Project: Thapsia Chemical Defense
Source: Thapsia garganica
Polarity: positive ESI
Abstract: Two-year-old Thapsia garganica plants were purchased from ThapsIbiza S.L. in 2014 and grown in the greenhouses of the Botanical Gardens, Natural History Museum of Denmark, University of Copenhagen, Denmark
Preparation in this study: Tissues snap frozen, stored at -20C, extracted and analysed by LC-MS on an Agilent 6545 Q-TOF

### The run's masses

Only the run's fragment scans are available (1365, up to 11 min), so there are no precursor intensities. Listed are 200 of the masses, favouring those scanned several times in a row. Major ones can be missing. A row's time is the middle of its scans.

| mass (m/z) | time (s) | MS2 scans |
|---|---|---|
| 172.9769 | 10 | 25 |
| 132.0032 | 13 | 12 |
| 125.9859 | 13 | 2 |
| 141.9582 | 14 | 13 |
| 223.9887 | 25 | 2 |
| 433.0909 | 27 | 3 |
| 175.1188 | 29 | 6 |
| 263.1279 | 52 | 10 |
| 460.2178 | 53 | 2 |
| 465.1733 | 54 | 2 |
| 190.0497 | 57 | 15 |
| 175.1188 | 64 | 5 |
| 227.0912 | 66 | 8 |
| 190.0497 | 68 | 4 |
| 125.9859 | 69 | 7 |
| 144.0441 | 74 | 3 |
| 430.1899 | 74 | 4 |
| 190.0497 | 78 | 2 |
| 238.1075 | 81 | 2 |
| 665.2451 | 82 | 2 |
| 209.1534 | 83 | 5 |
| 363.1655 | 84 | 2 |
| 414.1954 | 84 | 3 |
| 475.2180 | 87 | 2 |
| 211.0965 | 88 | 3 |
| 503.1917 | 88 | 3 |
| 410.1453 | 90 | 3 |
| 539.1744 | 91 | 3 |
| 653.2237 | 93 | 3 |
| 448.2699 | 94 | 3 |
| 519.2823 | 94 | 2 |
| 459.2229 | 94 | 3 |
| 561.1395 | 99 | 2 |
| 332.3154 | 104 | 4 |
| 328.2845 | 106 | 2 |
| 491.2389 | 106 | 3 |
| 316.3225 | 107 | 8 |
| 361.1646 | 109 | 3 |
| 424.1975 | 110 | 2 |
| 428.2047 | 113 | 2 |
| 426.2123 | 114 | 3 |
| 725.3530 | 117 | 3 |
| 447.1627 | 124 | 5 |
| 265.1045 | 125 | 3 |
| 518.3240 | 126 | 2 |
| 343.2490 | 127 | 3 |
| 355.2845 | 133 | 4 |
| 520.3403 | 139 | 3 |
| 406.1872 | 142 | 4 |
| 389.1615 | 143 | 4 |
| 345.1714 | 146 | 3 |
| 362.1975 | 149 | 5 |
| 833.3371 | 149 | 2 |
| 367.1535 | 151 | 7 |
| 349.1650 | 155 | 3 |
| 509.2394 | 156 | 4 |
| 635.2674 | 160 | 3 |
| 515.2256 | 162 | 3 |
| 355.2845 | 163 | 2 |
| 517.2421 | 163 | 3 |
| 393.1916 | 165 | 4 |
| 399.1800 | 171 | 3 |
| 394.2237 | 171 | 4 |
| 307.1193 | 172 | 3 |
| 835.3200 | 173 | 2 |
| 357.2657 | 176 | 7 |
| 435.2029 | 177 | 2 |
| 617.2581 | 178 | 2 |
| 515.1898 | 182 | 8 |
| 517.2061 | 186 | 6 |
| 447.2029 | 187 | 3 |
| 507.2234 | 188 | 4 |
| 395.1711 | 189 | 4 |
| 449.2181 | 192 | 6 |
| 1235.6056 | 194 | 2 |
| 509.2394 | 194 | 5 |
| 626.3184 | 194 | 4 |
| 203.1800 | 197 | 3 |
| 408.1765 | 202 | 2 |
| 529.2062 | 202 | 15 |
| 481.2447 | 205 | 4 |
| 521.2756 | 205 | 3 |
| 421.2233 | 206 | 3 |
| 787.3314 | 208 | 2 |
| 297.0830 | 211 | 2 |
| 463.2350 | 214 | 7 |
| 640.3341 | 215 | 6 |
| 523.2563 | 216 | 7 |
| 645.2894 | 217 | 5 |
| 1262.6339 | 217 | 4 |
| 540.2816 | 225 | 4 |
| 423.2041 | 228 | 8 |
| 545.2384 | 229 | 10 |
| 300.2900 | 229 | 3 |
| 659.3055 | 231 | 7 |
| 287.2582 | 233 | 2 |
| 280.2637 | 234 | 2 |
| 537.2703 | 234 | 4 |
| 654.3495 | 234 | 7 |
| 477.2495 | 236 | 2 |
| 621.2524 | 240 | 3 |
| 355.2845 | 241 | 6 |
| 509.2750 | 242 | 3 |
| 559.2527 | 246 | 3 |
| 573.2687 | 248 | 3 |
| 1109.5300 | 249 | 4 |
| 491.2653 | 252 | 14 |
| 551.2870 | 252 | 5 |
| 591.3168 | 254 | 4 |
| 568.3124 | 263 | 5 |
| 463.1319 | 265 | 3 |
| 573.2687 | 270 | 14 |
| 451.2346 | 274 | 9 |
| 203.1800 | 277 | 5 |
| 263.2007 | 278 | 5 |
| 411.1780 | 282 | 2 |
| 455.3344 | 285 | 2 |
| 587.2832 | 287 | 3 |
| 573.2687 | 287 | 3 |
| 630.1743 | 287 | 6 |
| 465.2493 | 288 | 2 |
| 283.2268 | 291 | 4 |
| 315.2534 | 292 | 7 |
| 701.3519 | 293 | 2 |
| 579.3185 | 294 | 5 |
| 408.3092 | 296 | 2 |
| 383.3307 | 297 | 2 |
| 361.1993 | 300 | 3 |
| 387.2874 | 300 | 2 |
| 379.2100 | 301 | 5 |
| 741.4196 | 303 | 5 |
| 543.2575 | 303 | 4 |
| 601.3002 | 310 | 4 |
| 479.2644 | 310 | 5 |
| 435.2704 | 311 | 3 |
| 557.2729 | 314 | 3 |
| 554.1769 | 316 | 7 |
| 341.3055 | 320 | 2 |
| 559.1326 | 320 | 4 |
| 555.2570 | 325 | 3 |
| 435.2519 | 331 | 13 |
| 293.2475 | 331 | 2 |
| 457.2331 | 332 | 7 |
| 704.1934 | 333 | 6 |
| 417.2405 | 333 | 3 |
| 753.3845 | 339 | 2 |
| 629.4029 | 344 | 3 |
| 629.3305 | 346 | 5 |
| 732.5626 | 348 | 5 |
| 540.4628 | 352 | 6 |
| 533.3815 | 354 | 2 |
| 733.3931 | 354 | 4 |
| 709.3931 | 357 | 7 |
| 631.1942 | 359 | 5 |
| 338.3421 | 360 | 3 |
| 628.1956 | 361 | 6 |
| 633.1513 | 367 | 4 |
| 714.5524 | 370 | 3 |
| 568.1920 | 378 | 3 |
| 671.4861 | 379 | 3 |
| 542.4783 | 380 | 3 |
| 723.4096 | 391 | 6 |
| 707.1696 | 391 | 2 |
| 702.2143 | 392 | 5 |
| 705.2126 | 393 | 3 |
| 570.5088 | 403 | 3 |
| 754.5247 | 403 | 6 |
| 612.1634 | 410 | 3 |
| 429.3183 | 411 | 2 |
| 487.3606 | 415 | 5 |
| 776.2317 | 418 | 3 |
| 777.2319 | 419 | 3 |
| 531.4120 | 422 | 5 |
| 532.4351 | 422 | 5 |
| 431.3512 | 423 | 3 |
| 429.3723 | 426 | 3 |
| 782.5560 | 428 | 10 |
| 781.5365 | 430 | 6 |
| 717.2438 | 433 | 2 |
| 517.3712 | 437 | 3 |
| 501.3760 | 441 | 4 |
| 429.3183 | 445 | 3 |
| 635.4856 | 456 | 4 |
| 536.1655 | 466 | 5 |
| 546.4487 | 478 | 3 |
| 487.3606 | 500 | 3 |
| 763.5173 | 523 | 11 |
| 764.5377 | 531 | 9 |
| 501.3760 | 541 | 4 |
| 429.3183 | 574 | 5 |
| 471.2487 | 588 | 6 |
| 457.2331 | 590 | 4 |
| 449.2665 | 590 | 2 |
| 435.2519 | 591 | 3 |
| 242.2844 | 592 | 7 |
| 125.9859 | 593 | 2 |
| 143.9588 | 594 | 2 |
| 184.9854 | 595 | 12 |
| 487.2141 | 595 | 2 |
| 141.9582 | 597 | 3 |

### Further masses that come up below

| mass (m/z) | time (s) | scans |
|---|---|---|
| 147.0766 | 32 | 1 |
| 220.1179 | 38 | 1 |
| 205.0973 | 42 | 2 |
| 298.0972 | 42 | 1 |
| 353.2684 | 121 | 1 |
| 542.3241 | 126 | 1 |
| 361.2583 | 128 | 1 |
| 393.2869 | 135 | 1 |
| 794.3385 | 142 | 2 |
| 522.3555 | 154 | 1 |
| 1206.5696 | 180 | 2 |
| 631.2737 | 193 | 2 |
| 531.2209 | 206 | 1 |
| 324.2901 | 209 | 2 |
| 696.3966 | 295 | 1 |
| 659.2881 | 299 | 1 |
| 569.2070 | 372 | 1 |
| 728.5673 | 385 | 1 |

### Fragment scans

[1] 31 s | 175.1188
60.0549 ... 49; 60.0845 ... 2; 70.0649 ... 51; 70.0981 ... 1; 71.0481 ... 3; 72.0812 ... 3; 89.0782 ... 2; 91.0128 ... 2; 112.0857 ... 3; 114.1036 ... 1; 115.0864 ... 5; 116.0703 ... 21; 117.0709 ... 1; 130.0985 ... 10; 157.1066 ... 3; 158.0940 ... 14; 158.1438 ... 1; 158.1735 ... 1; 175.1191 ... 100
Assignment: [M+H]+ of Arginine (C6H14N4O2); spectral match. N=C(N)NCCCC(N)C(=O)O A positional isomer or stereoisomer could give the same spectrum. Compound class: Organic acids and derivatives / Carboxylic acids and derivatives.
Peak formulas, by exact mass: 70.0649 = C4H8N+ | 72.0812 = C4H10N+ | 112.0857 = C5H10N3+ (CH5NO2 lost) | 115.0864 = C5H11N2O+ (CH4N2O lost) | 116.0703 = C5H10NO2+ (CH5N3 lost) | 175.1191 = precursor

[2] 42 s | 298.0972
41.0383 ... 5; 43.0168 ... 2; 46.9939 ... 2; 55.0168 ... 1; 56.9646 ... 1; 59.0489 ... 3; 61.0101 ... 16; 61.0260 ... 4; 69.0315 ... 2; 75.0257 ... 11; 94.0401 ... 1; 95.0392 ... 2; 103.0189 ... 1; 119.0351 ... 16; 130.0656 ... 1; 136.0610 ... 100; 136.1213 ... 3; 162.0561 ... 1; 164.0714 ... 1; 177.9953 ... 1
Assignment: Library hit: 5'-methylthioadenosine; C11H15N5O3S; [M+H]+; CSCC1OC(n2cnc3c(N)ncnc32)C(O)C1O.
Peak formulas, by exact mass: 41.0383 = C3H5+ | 61.0101 = C2H5S+ | 75.0257 = C3H7S+ | 94.0401 = C4H4N3+ | 119.0351 = C5H3N4+ | 136.0610 = C5H6N5+ protonated adenine

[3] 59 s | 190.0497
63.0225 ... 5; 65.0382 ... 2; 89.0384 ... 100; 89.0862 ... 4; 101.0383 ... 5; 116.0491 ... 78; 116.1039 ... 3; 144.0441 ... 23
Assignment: Kynurenic acid, C10H7NO3, [M+H]+, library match (level 2). SMILES O=C(O)c1cc(O)c2ccccc2n1.
Peak formulas, by exact mass: 63.0225 = C5H3+ | 65.0382 = C5H5+ | 89.0384 = C7H5+ | 101.0383 = C8H5+ (C2H3NO3 lost) | 116.0491 = C8H6N+ (C2H2O3 lost) | 144.0441 = C9H6NO+ (CH2O2 lost)

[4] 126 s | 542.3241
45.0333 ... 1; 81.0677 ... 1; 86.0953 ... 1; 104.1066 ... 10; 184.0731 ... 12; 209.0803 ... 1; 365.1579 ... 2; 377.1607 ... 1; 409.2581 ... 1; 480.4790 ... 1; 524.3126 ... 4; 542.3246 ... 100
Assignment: Fragments are those of a lysophosphatidylcholine. Mass fits LPC 20:5, C28H48NO7P, as [M+H]+.
Peak formulas, by exact mass: 45.0333 = C2H5O+ | 86.0953 = C5H12N+ | 104.1066 = C5H14NO+ | 184.0731 = C5H15NO4P+ | 209.0803 = C11H13O4+ | 524.3126 = C28H47NO6P+ (H2O lost) | 542.3246 = precursor

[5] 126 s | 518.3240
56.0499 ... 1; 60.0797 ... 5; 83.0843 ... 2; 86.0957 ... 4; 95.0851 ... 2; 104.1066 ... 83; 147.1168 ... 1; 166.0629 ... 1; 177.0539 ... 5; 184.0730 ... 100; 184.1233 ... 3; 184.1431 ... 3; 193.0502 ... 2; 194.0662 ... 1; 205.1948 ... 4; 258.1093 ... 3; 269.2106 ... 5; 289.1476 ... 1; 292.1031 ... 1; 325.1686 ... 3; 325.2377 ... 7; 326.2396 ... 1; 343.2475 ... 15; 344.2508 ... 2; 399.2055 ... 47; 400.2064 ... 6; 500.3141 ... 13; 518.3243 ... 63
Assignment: Fragments are those of a lysophosphatidylcholine. Mass fits LPC 18:3, C26H48NO7P, as [M+H]+. Double-bond position and branching are not determined.
Peak formulas, by exact mass: 60.0797 = C3H10N+ | 86.0957 = C5H12N+ | 104.1066 = C5H14NO+ | 177.0539 = C10H9O3+ | 184.0730 = C5H15NO4P+ | 269.2106 = C16H29O3+ | 325.2377 = C19H33O4+ | 500.3141 = C26H47NO6P+ (H2O lost) | 518.3243 = precursor

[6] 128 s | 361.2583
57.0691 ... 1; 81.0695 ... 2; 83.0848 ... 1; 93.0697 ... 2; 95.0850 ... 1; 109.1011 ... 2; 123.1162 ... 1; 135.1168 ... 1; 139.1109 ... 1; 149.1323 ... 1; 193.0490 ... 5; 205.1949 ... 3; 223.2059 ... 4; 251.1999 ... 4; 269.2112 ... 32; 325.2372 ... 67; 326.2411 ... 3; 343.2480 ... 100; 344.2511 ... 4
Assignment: Tentatively the lipid MG 16:1;O2 (C19H36O6, [M+H]+).
Peak formulas, by exact mass: 223.2059 = C15H27O+ | 251.1999 = C16H27O2+ | 269.2112 = C16H29O3+ (C3H8O3 lost) | 325.2372 = C19H33O4+ (2 H2O lost) | 343.2480 = C19H35O5+ (H2O lost)

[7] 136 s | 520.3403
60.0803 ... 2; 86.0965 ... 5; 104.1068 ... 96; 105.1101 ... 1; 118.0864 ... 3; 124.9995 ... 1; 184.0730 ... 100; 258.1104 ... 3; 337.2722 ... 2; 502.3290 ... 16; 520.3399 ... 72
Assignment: [M+H]+ of LPC 18:2, C26H50NO7P (rule-based lipid annotation). The chain is known only by its carbons and double bonds.
Peak formulas, by exact mass: 86.0965 = C5H12N+ | 104.1068 = C5H14NO+ | 184.0730 = C5H15NO4P+ | 502.3290 = C26H49NO6P+ (H2O lost) | 520.3399 = precursor

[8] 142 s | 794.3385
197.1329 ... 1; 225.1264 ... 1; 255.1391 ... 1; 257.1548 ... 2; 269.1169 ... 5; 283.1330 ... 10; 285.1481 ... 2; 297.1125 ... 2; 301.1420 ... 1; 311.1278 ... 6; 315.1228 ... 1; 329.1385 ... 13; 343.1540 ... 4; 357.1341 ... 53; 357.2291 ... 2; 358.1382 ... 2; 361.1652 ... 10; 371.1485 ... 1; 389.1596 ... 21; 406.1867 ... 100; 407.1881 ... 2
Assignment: [2M+NH4]+ of C21H24O7; probably CCC(C)C(=O)OC1C(OC(C)=O)c2c(ccc3ccc(=O)oc23)OC1(C)C or a near isomer. Another ion of the same compound would help confirm this.
Peak formulas, by exact mass: 269.1169 = C17H17O3+ | 283.1330 = C18H19O3+ | 311.1278 = C19H19O4+ | 329.1385 = C19H21O5+ | 343.1540 = C20H23O5+ | 357.1341 = C20H21O6+ | 361.1652 = C20H25O6+ | 389.1596 = C21H25O7+ | 406.1867 = C21H28NO7+

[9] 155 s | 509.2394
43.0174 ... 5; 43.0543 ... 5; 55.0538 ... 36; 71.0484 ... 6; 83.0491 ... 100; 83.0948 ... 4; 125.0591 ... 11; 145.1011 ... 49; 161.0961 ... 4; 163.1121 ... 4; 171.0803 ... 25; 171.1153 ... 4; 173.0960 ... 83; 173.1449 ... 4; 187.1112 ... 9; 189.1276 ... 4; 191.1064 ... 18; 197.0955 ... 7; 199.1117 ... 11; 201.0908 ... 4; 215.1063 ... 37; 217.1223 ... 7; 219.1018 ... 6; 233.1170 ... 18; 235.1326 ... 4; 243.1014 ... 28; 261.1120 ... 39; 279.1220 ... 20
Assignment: Formula C26H36O10, ion [M+H]+. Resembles Nortrilobolide (CC=C(C)C(=O)OC1CC2C(=C1C)C1OC(=O)C(C)(O)C1(O)C(OC(=O)CCC)CC2(C)OC(C)=O) but not peak for peak; possibly an isomer.
Peak formulas, by exact mass: 83.0491 = C5H7O+ | 125.0591 = C7H9O2+ | 145.1011 = C11H13+ | 161.0961 = C11H13O+ | 163.1121 = C11H15O+ | 171.0803 = C12H11O+ | 173.0960 = C12H13O+ | 187.1112 = C13H15O+ | 191.1064 = C12H15O2+ | 197.0955 = C14H13O+ | 199.1117 = C14H15O+ | 201.0908 = C13H13O2+ | 215.1063 = C14H15O2+ | 217.1223 = C14H17O2+ | 233.1170 = C14H17O3+ | 235.1326 = C14H19O3+ | 243.1014 = C15H15O3+ | 261.1120 = C15H17O4+ | 279.1220 = C15H19O5+

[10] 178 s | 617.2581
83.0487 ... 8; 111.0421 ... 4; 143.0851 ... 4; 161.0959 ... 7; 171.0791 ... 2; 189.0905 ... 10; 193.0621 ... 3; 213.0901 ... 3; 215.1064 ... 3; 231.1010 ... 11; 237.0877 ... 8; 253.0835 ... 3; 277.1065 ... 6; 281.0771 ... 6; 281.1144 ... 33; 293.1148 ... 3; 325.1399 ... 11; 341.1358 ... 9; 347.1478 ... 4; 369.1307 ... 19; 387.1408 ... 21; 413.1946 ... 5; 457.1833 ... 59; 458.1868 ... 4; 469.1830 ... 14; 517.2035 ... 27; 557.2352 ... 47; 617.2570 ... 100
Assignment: [M+Na]+ of C30H42O12, probably CC=C(C)C(=O)OC1C(C)=C2C(C1OC(=O)CCC)C(C)(OC(C)=O)CC(OC(=O)CCC)C1(O)C2OC(=O)C1(C)O.
Peak formulas, by exact mass: 83.0487 = C5H7O+ | 111.0421 = C4H8NaO2+ | 143.0851 = C11H11+ | 161.0959 = C11H13O+ | 171.0791 = C12H11O+ | 189.0905 = C12H13O2+ | 193.0621 = C12H10NaO+ | 213.0901 = C14H13O2+ | 215.1064 = C14H15O2+ | 231.1010 = C14H15O3+ | 237.0877 = C14H14NaO2+ | 253.0835 = C14H14NaO3+ | 277.1065 = C15H17O5+ | 281.0771 = C15H14NaO4+ | 281.1144 = C16H18NaO3+ | 293.1148 = C17H18NaO3+ | 325.1399 = C18H22NaO4+ | 341.1358 = C18H22NaO5+ | 347.1478 = C19H23O6+ | 387.1408 = C19H24NaO7+ | 413.1946 = C24H29O6+ | 469.1830 = C24H30NaO8+ | 557.2352 = C28H38NaO10+ (C2H4O2 lost) | 617.2570 = precursor
Chance of each structure for C30H42O12 [M+Na]+: CC=C(C)C(=O)OC1C(C)=C2C(C1OC(=O)CCC)C(C)(OC(C)=O)CC(OC(=O)CCC)C1(O)C2OC(=O)C1(C)O, p=0.71 | not listed, p=0.29

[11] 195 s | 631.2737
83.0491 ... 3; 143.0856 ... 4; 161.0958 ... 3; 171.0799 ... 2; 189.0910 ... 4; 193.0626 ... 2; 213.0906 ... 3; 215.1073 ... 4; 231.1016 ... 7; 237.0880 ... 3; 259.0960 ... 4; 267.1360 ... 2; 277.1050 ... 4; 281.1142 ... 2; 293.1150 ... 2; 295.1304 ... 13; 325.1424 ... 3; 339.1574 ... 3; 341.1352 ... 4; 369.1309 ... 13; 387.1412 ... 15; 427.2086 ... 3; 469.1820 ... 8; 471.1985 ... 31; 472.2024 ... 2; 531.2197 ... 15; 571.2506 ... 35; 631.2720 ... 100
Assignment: [M+Na]+ of C31H44O12; a weak lead is CC=C(C)C(=O)OC1C(C)=C2C(C1OC(=O)CC(C)C)C(C)(OC(C)=O)CC(OC(=O)CCC)C1(O)C2OC(=O)C1(C)O or something close to it. Likely class: Carboxylic acids and derivatives.
Peak formulas, by exact mass: 83.0491 = C5H7O+ | 143.0856 = C11H11+ | 161.0958 = C11H13O+ | 171.0799 = C12H11O+ | 189.0910 = C12H13O2+ | 193.0626 = C12H10NaO+ | 213.0906 = C14H13O2+ | 231.1016 = C14H15O3+ | 237.0880 = C14H14NaO2+ | 259.0960 = C15H15O4+ | 277.1050 = C13H18NaO5+ | 281.1142 = C16H18NaO3+ | 293.1150 = C17H18NaO3+ | 295.1304 = C17H20NaO3+ | 325.1424 = C20H21O4+ | 341.1352 = C18H22NaO5+ | 469.1820 = C24H30NaO8+ | 571.2506 = C29H40NaO10+ (C2H4O2 lost) | 631.2720 = precursor
Chance of each structure for C31H44O12 [M+Na]+: CC=C(C)C(=O)OC1C(C)=C2C(C1OC(=O)CC(C)C)C(C)(OC(C)=O)CC(OC(=O)CCC)C1(O)C2OC(=O)C1(C)O, p=0.13 | CC=C(C)C(=O)OC1C(C)=C2C(C1OC(=O)CCCC)C(C)(OC(C)=O)CC(OC(=O)CCC)C1(O)C2OC(=O)C1(C)O, p=0.07 | CC=C(C)C(=O)OC1C(C)=C2C(C1OC(=O)CCC)C(C)(OC(C)=O)CC(OC(=O)C(C)CC)C1(O)C2OC(=O)C1(C)O (in silico), p=0.05 | not listed, p=0.75

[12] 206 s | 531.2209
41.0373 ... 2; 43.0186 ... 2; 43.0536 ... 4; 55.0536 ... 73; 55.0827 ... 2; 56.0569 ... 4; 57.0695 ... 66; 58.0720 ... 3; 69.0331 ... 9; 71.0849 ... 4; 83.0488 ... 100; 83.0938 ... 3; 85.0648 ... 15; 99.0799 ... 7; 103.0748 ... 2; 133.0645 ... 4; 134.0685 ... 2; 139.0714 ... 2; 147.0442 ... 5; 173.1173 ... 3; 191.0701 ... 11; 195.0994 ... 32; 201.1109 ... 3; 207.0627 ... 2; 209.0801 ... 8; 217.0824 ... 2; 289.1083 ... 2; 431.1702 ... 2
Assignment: [M+Na]+ of C26H36O10; a weak lead is CC=C(C)C(=O)OC(c1cc(OC)c2c(c1)OCO2)C(C)OC(=O)C(C)(O)C(C)OC(=O)CC(C)C or something close to it. Likely class: Benzodioxoles.
Peak formulas, by exact mass: 43.0536 = C3H7+ | 55.0536 = C4H7+ | 57.0695 = C4H9+ | 69.0331 = C4H5O+ | 71.0849 = C5H11+ | 83.0488 = C5H7O+ | 85.0648 = C5H9O+ | 99.0799 = C6H11O+ | 133.0645 = C9H9O+ | 147.0442 = C9H7O2+ | 191.0701 = C11H11O3+ | 195.0994 = C9H16NaO3+ | 209.0801 = C11H13O4+
Chance of each structure for C26H36O10 [M+Na]+: CC=C(C)C(=O)OC(c1cc(OC)c2c(c1)OCO2)C(C)OC(=O)C(C)(O)C(C)OC(=O)CC(C)C, p=0.34 | CC=C(C)C(=O)OC(c1cc(OC)c2c(c1)OCO2)C(C)OC(=O)C(C)(O)C(C)OC(=O)C(C)CC, p=0.15 | COc1cc(C(OC(=O)C=C(C)C)C(C)OC(=O)C(C)(O)C(C)OC(=O)CC(C)C)cc2c1OCO2, p=0.05 | not listed, p=0.46

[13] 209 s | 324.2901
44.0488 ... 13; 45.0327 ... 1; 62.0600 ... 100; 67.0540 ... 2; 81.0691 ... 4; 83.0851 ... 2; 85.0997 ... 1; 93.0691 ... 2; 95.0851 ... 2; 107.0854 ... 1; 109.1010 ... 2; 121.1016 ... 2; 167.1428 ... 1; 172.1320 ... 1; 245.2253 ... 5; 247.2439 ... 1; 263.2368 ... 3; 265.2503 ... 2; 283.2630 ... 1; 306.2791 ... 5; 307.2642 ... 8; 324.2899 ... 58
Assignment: [M+H]+ of NAE 18:2, C20H37NO2.
Peak formulas, by exact mass: 44.0488 = C2H6N+ | 62.0600 = C2H8NO+ | 245.2253 = C18H29+ | 306.2791 = C20H36NO+ (H2O lost) | 324.2899 = precursor

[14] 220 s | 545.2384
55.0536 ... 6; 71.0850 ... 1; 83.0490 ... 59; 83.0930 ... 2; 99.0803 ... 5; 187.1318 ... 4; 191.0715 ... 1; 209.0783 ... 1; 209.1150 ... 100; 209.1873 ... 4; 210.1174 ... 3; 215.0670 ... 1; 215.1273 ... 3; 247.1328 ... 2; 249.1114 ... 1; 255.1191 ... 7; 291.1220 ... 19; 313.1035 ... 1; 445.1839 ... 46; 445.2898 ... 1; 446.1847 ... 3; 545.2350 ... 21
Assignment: [M+Na]+ of C27H38O10, probably Neohelmanthicin C, CC=C(C)C(=O)OC(c1cc(OC)c2c(c1)OCO2)C(C)OC(=O)C(C)(O)C(C)OC(=O)CCCCC. Likely class: Benzodioxoles.
Peak formulas, by exact mass: 55.0536 = C4H7+ | 83.0490 = C5H7O+ | 99.0803 = C6H11O+ | 209.1150 = C10H18NaO3+ | 209.1873 = C12H26NaO+ | 255.1191 = C11H20NaO5+ | 291.1220 = C16H19O5+ | 545.2350 = precursor
Chance of each structure for C27H38O10 [M+Na]+: Neohelmanthicin C, CC=C(C)C(=O)OC(c1cc(OC)c2c(c1)OCO2)C(C)OC(=O)C(C)(O)C(C)OC(=O)CCCCC, p=0.73 | not listed, p=0.27

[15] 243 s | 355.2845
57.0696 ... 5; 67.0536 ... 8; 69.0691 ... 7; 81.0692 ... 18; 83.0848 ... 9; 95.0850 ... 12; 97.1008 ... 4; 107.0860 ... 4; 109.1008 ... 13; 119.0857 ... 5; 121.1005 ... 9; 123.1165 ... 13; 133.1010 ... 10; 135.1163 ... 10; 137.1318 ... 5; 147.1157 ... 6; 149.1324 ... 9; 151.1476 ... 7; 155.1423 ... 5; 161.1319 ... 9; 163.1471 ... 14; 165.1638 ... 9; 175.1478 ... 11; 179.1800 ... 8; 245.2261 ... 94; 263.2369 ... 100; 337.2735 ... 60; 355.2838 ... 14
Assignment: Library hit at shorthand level: MG 18:2 | C21H38O4 | [M+H]+. Class: monoacylglycerol.
Peak formulas, by exact mass: 81.0692 = C6H9+ | 83.0848 = C6H11+ | 95.0850 = C7H11+ | 97.1008 = C7H13+ | 107.0860 = C8H11+ | 109.1008 = C8H13+ | 119.0857 = C9H11+ | 121.1005 = C9H13+ | 123.1165 = C9H15+ | 133.1010 = C10H13+ | 135.1163 = C10H15+ | 137.1318 = C10H17+ | 147.1157 = C11H15+ | 149.1324 = C11H17+ | 151.1476 = C11H19+ | 155.1423 = C10H19O+ | 161.1319 = C12H17+ | 163.1471 = C12H19+ | 165.1638 = C12H21+ | 175.1478 = C13H19+ | 245.2261 = C18H29+ | 263.2369 = C18H31O+ (C3H8O3 lost) | 337.2735 = C21H37O3+ (H2O lost) | 355.2838 = precursor

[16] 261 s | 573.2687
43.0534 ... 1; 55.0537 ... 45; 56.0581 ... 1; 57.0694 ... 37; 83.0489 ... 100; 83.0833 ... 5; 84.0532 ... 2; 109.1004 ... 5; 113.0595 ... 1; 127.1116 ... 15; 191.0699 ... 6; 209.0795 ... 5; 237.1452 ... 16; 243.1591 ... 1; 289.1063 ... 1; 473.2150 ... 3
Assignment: [M+Na]+ of C29H42O10, probably Neohelmanthicin B, CC=C(C)C(=O)OC(c1cc(OC)c2c(c1)OCO2)C(C)OC(=O)C(C)(O)C(C)OC(=O)CCCCCCC.
Peak formulas, by exact mass: 55.0537 = C4H7+ | 57.0694 = C4H9+ | 83.0489 = C5H7O+ | 109.1004 = C8H13+ | 127.1116 = C8H15O+ | 191.0699 = C11H11O3+ | 209.0795 = C11H13O4+ | 237.1452 = C12H22NaO3+
Chance of each structure for C29H42O10 [M+Na]+: Neohelmanthicin B, CC=C(C)C(=O)OC(c1cc(OC)c2c(c1)OCO2)C(C)OC(=O)C(C)(O)C(C)OC(=O)CCCCCCC, p=0.77 | not listed, p=0.23

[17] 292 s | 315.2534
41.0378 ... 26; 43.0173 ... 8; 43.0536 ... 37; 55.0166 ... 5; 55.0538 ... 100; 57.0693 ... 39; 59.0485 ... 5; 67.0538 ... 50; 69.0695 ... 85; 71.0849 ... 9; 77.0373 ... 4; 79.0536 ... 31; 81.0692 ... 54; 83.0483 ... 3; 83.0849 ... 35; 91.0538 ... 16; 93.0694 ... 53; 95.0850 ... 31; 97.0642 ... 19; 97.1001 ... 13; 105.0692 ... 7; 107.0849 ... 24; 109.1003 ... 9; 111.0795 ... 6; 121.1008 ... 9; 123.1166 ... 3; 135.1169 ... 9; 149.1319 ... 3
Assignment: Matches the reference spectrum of Dibutyl sebacate. Formula C18H34O4, ion [M+H]+, structure CCCCOC(=O)CCCCCCCCC(=O)OCCCC.
Peak formulas, by exact mass: 41.0378 = C3H5+ | 43.0173 = C2H3O+ | 55.0538 = C4H7+ | 57.0693 = C4H9+ | 59.0485 = C3H7O+ | 67.0538 = C5H7+ | 69.0695 = C5H9+ | 79.0536 = C6H7+ | 81.0692 = C6H9+ | 83.0483 = C5H7O+ | 91.0538 = C7H7+ | 93.0694 = C7H9+ | 95.0850 = C7H11+ | 97.0642 = C6H9O+ | 97.1001 = C7H13+ | 105.0692 = C8H9+ | 107.0849 = C8H11+ | 121.1008 = C9H13+

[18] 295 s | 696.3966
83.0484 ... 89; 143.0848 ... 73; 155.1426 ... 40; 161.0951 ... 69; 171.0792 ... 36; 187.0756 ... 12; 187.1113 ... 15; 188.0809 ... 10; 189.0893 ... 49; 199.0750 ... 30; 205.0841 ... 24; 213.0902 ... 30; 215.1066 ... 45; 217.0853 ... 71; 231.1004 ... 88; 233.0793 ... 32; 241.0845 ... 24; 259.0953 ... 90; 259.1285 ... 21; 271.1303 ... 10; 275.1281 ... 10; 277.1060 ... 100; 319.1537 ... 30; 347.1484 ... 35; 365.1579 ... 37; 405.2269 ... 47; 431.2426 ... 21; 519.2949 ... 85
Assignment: [M+NH4]+ of C36H54O12; a weak lead is CC=C(C)C(=O)OC1C(C)=C2C(C1OC(=O)CCCCCCC)C(C)(OC(=O)CCC)CC(OC(=O)CCC)C1(O)C2OC(=O)C1(C)O or something close to it. Likely class: Carboxylic acids and derivatives.
Peak formulas, by exact mass: 83.0484 = C5H7O+ | 143.0848 = C11H11+ | 155.1426 = C10H19O+ | 161.0951 = C11H13O+ | 171.0792 = C12H11O+ | 187.0756 = C12H11O2+ | 187.1113 = C13H15O+ | 199.0750 = C13H11O2+ | 213.0902 = C14H13O2+ | 215.1066 = C14H15O2+ | 217.0853 = C13H13O3+ | 231.1004 = C14H15O3+ | 233.0793 = C13H13O4+ | 241.0845 = C15H13O3+ | 259.0953 = C15H15O4+ | 275.1281 = C16H19O4+ | 277.1060 = C15H17O5+ | 319.1537 = C18H23O5+ | 347.1484 = C19H23O6+ | 365.1579 = C19H25O7+ | 405.2269 = C23H33O6+ | 431.2426 = C25H35O6+ | 519.2949 = C29H43O8+
Chance of each structure for C36H54O12 [M+NH4]+: CC=C(C)C(=O)OC1C(C)=C2C(C1OC(=O)CCCCCCC)C(C)(OC(=O)CCC)CC(OC(=O)CCC)C1(O)C2OC(=O)C1(C)O, p=0.13 | CC=C(C)C(=O)OC1C(C)=C2C(C1OC(=O)CCCCCCCCC)C(C)(OC(C)=O)CC(OC(=O)CCC)C1(O)C2OC(=O)C1(C)O (in silico), p=0.04 | not listed, p=0.83

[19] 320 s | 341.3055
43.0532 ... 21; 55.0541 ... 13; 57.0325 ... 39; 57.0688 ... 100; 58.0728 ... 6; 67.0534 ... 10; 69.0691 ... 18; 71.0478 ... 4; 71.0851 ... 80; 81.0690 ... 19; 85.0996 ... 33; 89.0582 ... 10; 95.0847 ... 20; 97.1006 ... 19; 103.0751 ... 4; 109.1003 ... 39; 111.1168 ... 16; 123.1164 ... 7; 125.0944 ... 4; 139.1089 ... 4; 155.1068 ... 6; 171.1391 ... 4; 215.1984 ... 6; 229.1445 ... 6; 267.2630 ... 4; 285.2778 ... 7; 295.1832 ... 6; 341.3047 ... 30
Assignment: Likely the lipid MG 18:0 (C21H42O4, [M+H-H2O]+).
Peak formulas, by exact mass: 43.0532 = C3H7+ | 55.0541 = C4H7+ | 57.0325 = C3H5O+ | 57.0688 = C4H9+ | 67.0534 = C5H7+ | 69.0691 = C5H9+ | 71.0851 = C5H11+ | 81.0690 = C6H9+ | 95.0847 = C7H11+ | 97.1006 = C7H13+ | 103.0751 = C5H11O2+ | 109.1003 = C8H13+ | 111.1168 = C8H15+ | 123.1164 = C9H15+ | 155.1068 = C9H15O2+ | 285.2778 = C18H37O2+ (C3H4O lost) | 341.3047 = precursor

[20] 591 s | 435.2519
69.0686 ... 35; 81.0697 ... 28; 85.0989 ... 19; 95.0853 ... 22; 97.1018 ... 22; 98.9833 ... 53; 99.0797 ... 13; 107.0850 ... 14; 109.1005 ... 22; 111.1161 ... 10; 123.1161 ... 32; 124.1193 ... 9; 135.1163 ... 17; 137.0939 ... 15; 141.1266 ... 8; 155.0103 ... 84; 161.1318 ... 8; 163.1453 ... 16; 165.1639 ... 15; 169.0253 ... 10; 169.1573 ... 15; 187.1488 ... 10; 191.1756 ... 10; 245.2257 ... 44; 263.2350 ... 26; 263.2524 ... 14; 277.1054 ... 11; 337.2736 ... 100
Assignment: Likely the lipid LPA 18:2 (C21H39O7P, [M+H]+).
Peak formulas, by exact mass: 81.0697 = C6H9+ | 95.0853 = C7H11+ | 97.1018 = C7H13+ | 98.9833 = H4O4P+ | 99.0797 = C6H11O+ | 107.0850 = C8H11+ | 109.1005 = C8H13+ | 111.1161 = C8H15+ | 123.1161 = C9H15+ | 135.1163 = C10H15+ | 141.1266 = C9H17O+ | 155.0103 = C3H8O5P+ | 161.1318 = C12H17+ | 165.1639 = C12H21+ | 169.0253 = C4H10O5P+ | 169.1573 = C11H21O+ | 245.2257 = C18H29+ | 337.2736 = C21H37O3+ (H3PO4 lost)

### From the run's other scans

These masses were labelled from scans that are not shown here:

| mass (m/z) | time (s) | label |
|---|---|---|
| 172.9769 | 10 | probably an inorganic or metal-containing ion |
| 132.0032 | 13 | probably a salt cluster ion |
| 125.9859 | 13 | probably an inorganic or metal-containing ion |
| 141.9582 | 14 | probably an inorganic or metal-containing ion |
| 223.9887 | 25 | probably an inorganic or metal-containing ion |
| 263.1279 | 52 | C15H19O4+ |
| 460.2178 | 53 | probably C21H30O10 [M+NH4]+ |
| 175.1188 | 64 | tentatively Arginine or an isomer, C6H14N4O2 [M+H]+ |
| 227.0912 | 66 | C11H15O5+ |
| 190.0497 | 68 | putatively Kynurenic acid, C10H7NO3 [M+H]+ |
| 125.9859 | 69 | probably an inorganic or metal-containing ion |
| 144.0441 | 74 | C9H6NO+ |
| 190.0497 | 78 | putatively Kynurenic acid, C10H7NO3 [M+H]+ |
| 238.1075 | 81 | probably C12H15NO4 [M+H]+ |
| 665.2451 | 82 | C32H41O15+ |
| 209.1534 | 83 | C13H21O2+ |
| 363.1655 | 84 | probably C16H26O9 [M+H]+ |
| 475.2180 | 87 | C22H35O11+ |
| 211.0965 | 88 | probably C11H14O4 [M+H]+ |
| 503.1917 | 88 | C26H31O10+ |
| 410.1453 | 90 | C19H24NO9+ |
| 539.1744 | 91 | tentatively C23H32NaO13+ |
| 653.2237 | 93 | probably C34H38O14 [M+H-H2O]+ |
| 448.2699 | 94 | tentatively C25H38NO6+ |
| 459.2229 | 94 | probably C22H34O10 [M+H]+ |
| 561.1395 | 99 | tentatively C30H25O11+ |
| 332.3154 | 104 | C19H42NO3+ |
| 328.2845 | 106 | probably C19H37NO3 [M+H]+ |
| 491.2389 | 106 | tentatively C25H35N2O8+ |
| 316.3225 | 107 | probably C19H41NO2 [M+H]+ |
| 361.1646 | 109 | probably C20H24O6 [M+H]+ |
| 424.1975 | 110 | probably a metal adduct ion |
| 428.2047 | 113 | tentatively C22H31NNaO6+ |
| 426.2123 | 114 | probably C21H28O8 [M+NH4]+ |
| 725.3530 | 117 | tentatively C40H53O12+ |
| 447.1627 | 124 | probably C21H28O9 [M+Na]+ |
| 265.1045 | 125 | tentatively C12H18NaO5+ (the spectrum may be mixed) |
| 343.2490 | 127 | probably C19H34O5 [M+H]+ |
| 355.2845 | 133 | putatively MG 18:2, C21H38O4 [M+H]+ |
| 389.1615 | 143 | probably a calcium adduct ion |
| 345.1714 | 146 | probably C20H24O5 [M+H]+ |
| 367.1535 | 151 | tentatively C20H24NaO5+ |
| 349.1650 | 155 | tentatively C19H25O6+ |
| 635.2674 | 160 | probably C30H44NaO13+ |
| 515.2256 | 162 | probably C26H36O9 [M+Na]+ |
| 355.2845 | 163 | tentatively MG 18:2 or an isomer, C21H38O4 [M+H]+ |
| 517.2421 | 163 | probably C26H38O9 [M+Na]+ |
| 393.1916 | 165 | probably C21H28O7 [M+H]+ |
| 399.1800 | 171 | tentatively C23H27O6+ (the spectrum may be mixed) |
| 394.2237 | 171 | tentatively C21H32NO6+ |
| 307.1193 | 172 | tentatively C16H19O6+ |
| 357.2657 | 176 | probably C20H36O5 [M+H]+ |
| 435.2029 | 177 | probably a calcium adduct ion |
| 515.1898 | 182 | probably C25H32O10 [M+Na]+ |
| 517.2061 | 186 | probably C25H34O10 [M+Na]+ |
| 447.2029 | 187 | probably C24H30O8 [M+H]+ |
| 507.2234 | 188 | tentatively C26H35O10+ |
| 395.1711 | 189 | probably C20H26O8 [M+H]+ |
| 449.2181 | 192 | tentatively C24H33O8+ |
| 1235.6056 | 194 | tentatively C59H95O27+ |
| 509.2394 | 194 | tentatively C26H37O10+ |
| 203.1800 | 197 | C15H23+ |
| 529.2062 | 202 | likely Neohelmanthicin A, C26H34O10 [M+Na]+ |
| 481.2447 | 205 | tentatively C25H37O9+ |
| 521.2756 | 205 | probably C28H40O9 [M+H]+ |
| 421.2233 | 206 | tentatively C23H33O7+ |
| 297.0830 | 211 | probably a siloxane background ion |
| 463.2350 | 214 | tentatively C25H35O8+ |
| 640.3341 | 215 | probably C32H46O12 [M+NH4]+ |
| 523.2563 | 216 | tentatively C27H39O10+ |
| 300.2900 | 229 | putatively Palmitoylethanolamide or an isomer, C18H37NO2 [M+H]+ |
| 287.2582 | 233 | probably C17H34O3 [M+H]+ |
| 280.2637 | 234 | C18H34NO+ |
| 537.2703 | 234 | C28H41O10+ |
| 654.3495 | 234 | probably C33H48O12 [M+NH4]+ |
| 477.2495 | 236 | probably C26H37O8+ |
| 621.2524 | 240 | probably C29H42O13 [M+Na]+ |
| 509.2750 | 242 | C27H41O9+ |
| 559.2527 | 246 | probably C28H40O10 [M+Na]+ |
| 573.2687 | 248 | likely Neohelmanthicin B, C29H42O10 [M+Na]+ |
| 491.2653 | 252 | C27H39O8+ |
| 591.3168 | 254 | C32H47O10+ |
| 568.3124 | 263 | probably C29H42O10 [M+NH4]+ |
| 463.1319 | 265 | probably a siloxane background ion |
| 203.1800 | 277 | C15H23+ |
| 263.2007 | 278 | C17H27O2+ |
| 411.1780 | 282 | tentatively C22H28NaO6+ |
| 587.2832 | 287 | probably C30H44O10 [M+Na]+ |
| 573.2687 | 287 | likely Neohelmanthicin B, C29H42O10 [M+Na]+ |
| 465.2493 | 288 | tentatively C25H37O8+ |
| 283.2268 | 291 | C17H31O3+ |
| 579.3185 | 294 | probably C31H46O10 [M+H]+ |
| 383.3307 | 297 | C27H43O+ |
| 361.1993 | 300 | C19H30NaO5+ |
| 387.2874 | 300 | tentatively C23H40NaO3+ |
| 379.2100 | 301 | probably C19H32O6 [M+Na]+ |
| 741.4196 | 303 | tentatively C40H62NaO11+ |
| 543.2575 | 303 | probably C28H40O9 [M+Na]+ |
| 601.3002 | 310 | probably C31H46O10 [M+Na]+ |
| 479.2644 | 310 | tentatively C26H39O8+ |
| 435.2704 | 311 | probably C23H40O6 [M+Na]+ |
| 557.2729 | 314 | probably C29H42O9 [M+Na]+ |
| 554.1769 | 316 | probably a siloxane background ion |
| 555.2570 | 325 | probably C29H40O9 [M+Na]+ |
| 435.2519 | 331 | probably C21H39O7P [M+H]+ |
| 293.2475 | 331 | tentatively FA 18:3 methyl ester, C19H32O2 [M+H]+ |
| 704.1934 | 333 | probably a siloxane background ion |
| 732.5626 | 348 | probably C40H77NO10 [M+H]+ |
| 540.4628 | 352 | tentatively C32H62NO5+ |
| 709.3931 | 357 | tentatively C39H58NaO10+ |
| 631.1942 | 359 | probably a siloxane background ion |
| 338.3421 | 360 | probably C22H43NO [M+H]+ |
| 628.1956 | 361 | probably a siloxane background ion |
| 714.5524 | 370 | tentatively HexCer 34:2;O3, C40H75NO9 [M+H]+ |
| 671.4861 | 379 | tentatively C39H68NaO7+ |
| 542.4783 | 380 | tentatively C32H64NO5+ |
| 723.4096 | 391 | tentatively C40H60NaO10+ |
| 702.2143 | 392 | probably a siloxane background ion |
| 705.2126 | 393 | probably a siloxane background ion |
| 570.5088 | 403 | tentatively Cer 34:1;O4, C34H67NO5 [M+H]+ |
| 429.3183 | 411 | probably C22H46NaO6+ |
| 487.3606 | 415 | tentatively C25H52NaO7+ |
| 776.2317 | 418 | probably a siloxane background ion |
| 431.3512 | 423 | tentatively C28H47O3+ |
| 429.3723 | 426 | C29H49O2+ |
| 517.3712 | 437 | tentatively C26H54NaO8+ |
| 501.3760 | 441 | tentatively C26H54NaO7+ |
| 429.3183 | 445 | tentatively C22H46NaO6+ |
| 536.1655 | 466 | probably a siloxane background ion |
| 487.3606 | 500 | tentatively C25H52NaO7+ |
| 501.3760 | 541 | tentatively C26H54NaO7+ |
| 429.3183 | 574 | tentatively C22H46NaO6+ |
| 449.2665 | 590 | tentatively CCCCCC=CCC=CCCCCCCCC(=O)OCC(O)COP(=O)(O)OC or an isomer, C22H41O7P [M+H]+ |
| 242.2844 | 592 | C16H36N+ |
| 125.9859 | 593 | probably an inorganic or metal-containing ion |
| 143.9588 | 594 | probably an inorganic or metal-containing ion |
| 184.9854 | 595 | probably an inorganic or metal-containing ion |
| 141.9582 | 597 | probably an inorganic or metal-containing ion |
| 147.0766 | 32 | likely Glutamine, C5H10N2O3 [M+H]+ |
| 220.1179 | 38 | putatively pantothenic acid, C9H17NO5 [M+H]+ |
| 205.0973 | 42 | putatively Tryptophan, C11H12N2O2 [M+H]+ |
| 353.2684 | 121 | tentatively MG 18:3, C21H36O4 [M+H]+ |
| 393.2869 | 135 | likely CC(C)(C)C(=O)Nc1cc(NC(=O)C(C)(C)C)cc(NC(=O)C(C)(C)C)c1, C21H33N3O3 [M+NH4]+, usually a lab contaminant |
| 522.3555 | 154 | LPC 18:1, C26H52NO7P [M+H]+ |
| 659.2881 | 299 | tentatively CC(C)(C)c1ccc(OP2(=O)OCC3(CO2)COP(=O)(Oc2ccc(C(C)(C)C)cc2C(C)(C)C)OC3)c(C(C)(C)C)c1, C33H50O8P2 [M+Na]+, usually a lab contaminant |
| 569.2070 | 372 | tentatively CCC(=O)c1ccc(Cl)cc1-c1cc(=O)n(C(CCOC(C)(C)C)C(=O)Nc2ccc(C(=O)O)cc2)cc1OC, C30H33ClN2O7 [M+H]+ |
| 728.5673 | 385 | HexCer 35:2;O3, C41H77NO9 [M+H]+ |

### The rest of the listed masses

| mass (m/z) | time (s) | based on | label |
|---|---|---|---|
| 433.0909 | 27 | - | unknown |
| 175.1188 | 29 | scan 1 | putatively Arginine, C6H14N4O2 [M+H]+ |
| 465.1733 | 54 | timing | probably [M+Na]+ of the molecule that gives 460.2178 (C21H30O10) |
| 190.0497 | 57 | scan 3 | putatively Kynurenic acid, C10H7NO3 [M+H]+ |
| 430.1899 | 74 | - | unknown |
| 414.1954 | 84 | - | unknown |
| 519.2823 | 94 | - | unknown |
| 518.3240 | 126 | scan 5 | LPC 18:3, C26H48NO7P [M+H]+ |
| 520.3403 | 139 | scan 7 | LPC 18:2, C26H50NO7P [M+H]+ |
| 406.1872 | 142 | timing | probably [M+NH4]+ of the molecule that gives 794.3385 (C21H24O7) |
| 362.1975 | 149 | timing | probably [M+NH4]+ of the molecule that gives 345.1714 (C20H24O5) |
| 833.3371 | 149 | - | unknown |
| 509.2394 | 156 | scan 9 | tentatively Nortrilobolide or an isomer, C26H36O10 [M+H]+ |
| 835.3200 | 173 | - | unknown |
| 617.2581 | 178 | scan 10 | likely CC=C(C)C(=O)OC1C(C)=C2C(C1OC(=O)CCC)C(C)(OC(C)=O)CC(OC(=O)CCC)C1(O)C2OC(=O)C1(C)O, C30H42O12 [M+Na]+ |
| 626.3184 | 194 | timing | probably [M+NH4]+ of the molecule that gives 631.2737 (C31H44O12) |
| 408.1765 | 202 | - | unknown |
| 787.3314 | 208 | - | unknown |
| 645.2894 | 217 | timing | probably [M+Na]+ of the molecule that gives 640.3341 (C32H46O12) |
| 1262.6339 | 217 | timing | probably [2M+NH4]+ of the molecule that gives 640.3341 (C32H46O12) |
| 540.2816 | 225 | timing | probably [M+NH4]+ of the molecule that gives 545.2384 (likely Neohelmanthicin C) |
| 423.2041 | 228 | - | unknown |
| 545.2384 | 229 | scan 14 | likely Neohelmanthicin C, C27H38O10 [M+Na]+ |
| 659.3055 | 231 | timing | probably [M+Na]+ of the molecule that gives 654.3495 (C33H48O12) |
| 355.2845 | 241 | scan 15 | putatively MG 18:2, C21H38O4 [M+H]+ |
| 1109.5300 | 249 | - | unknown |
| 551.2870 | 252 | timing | probably [M+H]+ of the molecule that gives 573.2687 (likely Neohelmanthicin B) |
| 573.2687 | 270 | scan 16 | likely Neohelmanthicin B, C29H42O10 [M+Na]+ |
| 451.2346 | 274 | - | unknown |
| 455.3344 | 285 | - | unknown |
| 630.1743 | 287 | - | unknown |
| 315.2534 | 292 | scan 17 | putatively Dibutyl sebacate, C18H34O4 [M+H]+, usually a lab contaminant |
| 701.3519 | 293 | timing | probably [M+Na]+ of the molecule that gives 696.3966 (C36H54O12) |
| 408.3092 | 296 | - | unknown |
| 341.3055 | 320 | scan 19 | likely MG 18:0, C21H42O4 [M+H-H2O]+ |
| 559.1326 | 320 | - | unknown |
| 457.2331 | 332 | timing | probably [M+Na]+ of the molecule that gives 435.2519 (C21H39O7P) |
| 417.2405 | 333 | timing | probably [M+H-H2O]+ of the molecule that gives 435.2519 (C21H39O7P) |
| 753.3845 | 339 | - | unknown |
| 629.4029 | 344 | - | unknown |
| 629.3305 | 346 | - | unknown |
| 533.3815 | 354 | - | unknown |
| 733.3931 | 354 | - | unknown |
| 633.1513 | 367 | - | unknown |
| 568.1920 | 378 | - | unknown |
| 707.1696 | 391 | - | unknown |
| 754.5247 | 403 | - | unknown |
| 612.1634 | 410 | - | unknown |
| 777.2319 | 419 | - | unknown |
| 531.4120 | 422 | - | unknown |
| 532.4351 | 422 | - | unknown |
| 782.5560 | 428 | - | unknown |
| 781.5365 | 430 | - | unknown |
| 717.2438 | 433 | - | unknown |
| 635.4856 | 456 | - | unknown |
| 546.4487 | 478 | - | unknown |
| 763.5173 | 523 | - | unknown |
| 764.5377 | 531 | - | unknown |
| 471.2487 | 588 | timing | probably [M+Na]+ of the molecule that gives 449.2665 (tentatively CCCCCC=CCC=CCCCCCCCC(=O)OCC(O)COP(=O)(O)OC or an isomer) |
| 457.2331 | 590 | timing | probably [M+Na]+ of the molecule that gives 435.2519 (likely LPA 18:2) |
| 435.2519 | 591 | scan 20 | likely LPA 18:2, C21H39O7P [M+H]+ |
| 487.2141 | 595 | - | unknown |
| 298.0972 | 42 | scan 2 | putatively 5'-methylthioadenosine, C11H15N5O3S [M+H]+ |
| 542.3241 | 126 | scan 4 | LPC 20:5, C28H48NO7P [M+H]+ |
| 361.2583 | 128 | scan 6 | tentatively MG 16:1;O2, C19H36O6 [M+H]+ |
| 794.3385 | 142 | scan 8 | likely CCC(C)C(=O)OC1C(OC(C)=O)c2c(ccc3ccc(=O)oc23)OC1(C)C or an isomer, C21H24O7 [2M+NH4]+ |
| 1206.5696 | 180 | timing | probably [2M+NH4]+ of the molecule that gives 617.2581 (C30H42O12) |
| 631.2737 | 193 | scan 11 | tentatively CC=C(C)C(=O)OC1C(C)=C2C(C1OC(=O)CC(C)C)C(C)(OC(C)=O)CC(OC(=O)CCC)C1(O)C2OC(=O)C1(C)O or an isomer, C31H44O12 [M+Na]+ |
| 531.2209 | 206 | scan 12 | tentatively CC=C(C)C(=O)OC(c1cc(OC)c2c(c1)OCO2)C(C)OC(=O)C(C)(O)C(C)OC(=O)CC(C)C or an isomer, C26H36O10 [M+Na]+ |
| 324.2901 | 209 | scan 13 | NAE 18:2, C20H37NO2 [M+H]+ |
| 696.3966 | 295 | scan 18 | tentatively CC=C(C)C(=O)OC1C(C)=C2C(C1OC(=O)CCCCCCC)C(C)(OC(=O)CCC)CC(OC(=O)CCC)C1(O)C2OC(=O)C1(C)O or an isomer, C36H54O12 [M+NH4]+ |

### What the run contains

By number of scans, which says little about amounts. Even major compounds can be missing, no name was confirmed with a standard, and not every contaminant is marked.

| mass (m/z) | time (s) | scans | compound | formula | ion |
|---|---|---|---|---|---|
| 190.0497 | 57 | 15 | putatively Kynurenic acid | C10H7NO3 | [M+H]+ |
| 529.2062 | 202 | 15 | likely Neohelmanthicin A | C26H34O10 | [M+Na]+ |
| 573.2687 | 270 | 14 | likely Neohelmanthicin B | C29H42O10 | [M+Na]+ |
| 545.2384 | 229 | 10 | likely Neohelmanthicin C | C27H38O10 | [M+Na]+ |
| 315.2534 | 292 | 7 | putatively Dibutyl sebacate, usually a lab contaminant | C18H34O4 | [M+H]+ |
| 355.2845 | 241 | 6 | putatively MG 18:2 | C21H38O4 | [M+H]+ |
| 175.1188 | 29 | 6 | putatively Arginine | C6H14N4O2 | [M+H]+ |
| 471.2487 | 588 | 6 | tentatively CCCCCC=CCC=CCCCCCCCC(=O)OCC(O)COP(=O)(O)OC or an isomer | C22H41O7P | probably [M+Na]+ |
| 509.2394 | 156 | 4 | tentatively Nortrilobolide or an isomer | C26H36O10 | [M+H]+ |
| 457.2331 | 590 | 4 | likely LPA 18:2 | C21H39O7P | probably [M+Na]+ |
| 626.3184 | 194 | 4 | tentatively CC=C(C)C(=O)OC1C(C)=C2C(C1OC(=O)CC(C)C)C(C)(OC(C)=O)CC(OC(=O)CCC)C1(O)C2OC(=O)C1(C)O or an isomer | C31H44O12 | probably [M+NH4]+ |
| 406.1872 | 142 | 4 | likely CCC(C)C(=O)OC1C(OC(C)=O)c2c(ccc3ccc(=O)oc23)OC1(C)C or an isomer | C21H24O7 | probably [M+NH4]+ |
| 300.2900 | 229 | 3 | putatively Palmitoylethanolamide or an isomer | C18H37NO2 | [M+H]+ |
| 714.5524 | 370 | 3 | tentatively HexCer 34:2;O3 | C40H75NO9 | [M+H]+ |
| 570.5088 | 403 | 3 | tentatively Cer 34:1;O4 | C34H67NO5 | [M+H]+ |
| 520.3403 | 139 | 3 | LPC 18:2 | C26H50NO7P | [M+H]+ |
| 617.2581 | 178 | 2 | likely CC=C(C)C(=O)OC1C(C)=C2C(C1OC(=O)CCC)C(C)(OC(C)=O)CC(OC(=O)CCC)C1(O)C2OC(=O)C1(C)O | C30H42O12 | [M+Na]+ |
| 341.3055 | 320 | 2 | likely MG 18:0 | C21H42O4 | [M+H-H2O]+ |
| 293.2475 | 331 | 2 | tentatively FA 18:3 methyl ester | C19H32O2 | [M+H]+ |
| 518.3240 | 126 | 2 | LPC 18:3 | C26H48NO7P | [M+H]+ |
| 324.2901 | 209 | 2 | NAE 18:2 | C20H37NO2 | [M+H]+ |
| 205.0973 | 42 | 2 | putatively Tryptophan | C11H12N2O2 | [M+H]+ |
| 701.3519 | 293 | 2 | tentatively CC=C(C)C(=O)OC1C(C)=C2C(C1OC(=O)CCCCCCC)C(C)(OC(=O)CCC)CC(OC(=O)CCC)C1(O)C2OC(=O)C1(C)O or an isomer | C36H54O12 | probably [M+Na]+ |
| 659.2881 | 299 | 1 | tentatively CC(C)(C)c1ccc(OP2(=O)OCC3(CO2)COP(=O)(Oc2ccc(C(C)(C)C)cc2C(C)(C)C)OC3)c(C(C)(C)C)c1, usually a lab contaminant | C33H50O8P2 | [M+Na]+ |
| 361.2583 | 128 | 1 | tentatively MG 16:1;O2 | C19H36O6 | [M+H]+ |
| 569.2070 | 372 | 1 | tentatively CCC(=O)c1ccc(Cl)cc1-c1cc(=O)n(C(CCOC(C)(C)C)C(=O)Nc2ccc(C(=O)O)cc2)cc1OC | C30H33ClN2O7 | [M+H]+ |
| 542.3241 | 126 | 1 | LPC 20:5 | C28H48NO7P | [M+H]+ |
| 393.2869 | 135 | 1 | likely CC(C)(C)C(=O)Nc1cc(NC(=O)C(C)(C)C)cc(NC(=O)C(C)(C)C)c1, usually a lab contaminant | C21H33N3O3 | [M+NH4]+ |
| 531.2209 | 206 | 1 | tentatively CC=C(C)C(=O)OC(c1cc(OC)c2c(c1)OCO2)C(C)OC(=O)C(C)(O)C(C)OC(=O)CC(C)C or an isomer | C26H36O10 | [M+Na]+ |
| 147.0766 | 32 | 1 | likely Glutamine | C5H10N2O3 | [M+H]+ |
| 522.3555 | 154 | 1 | LPC 18:1 | C26H52NO7P | [M+H]+ |
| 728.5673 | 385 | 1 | HexCer 35:2;O3 | C41H77NO9 | [M+H]+ |
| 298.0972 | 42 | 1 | putatively 5'-methylthioadenosine | C11H15N5O3S | [M+H]+ |
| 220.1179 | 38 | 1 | putatively pantothenic acid | C9H17NO5 | [M+H]+ |
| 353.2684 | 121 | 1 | tentatively MG 18:3 | C21H36O4 | [M+H]+ |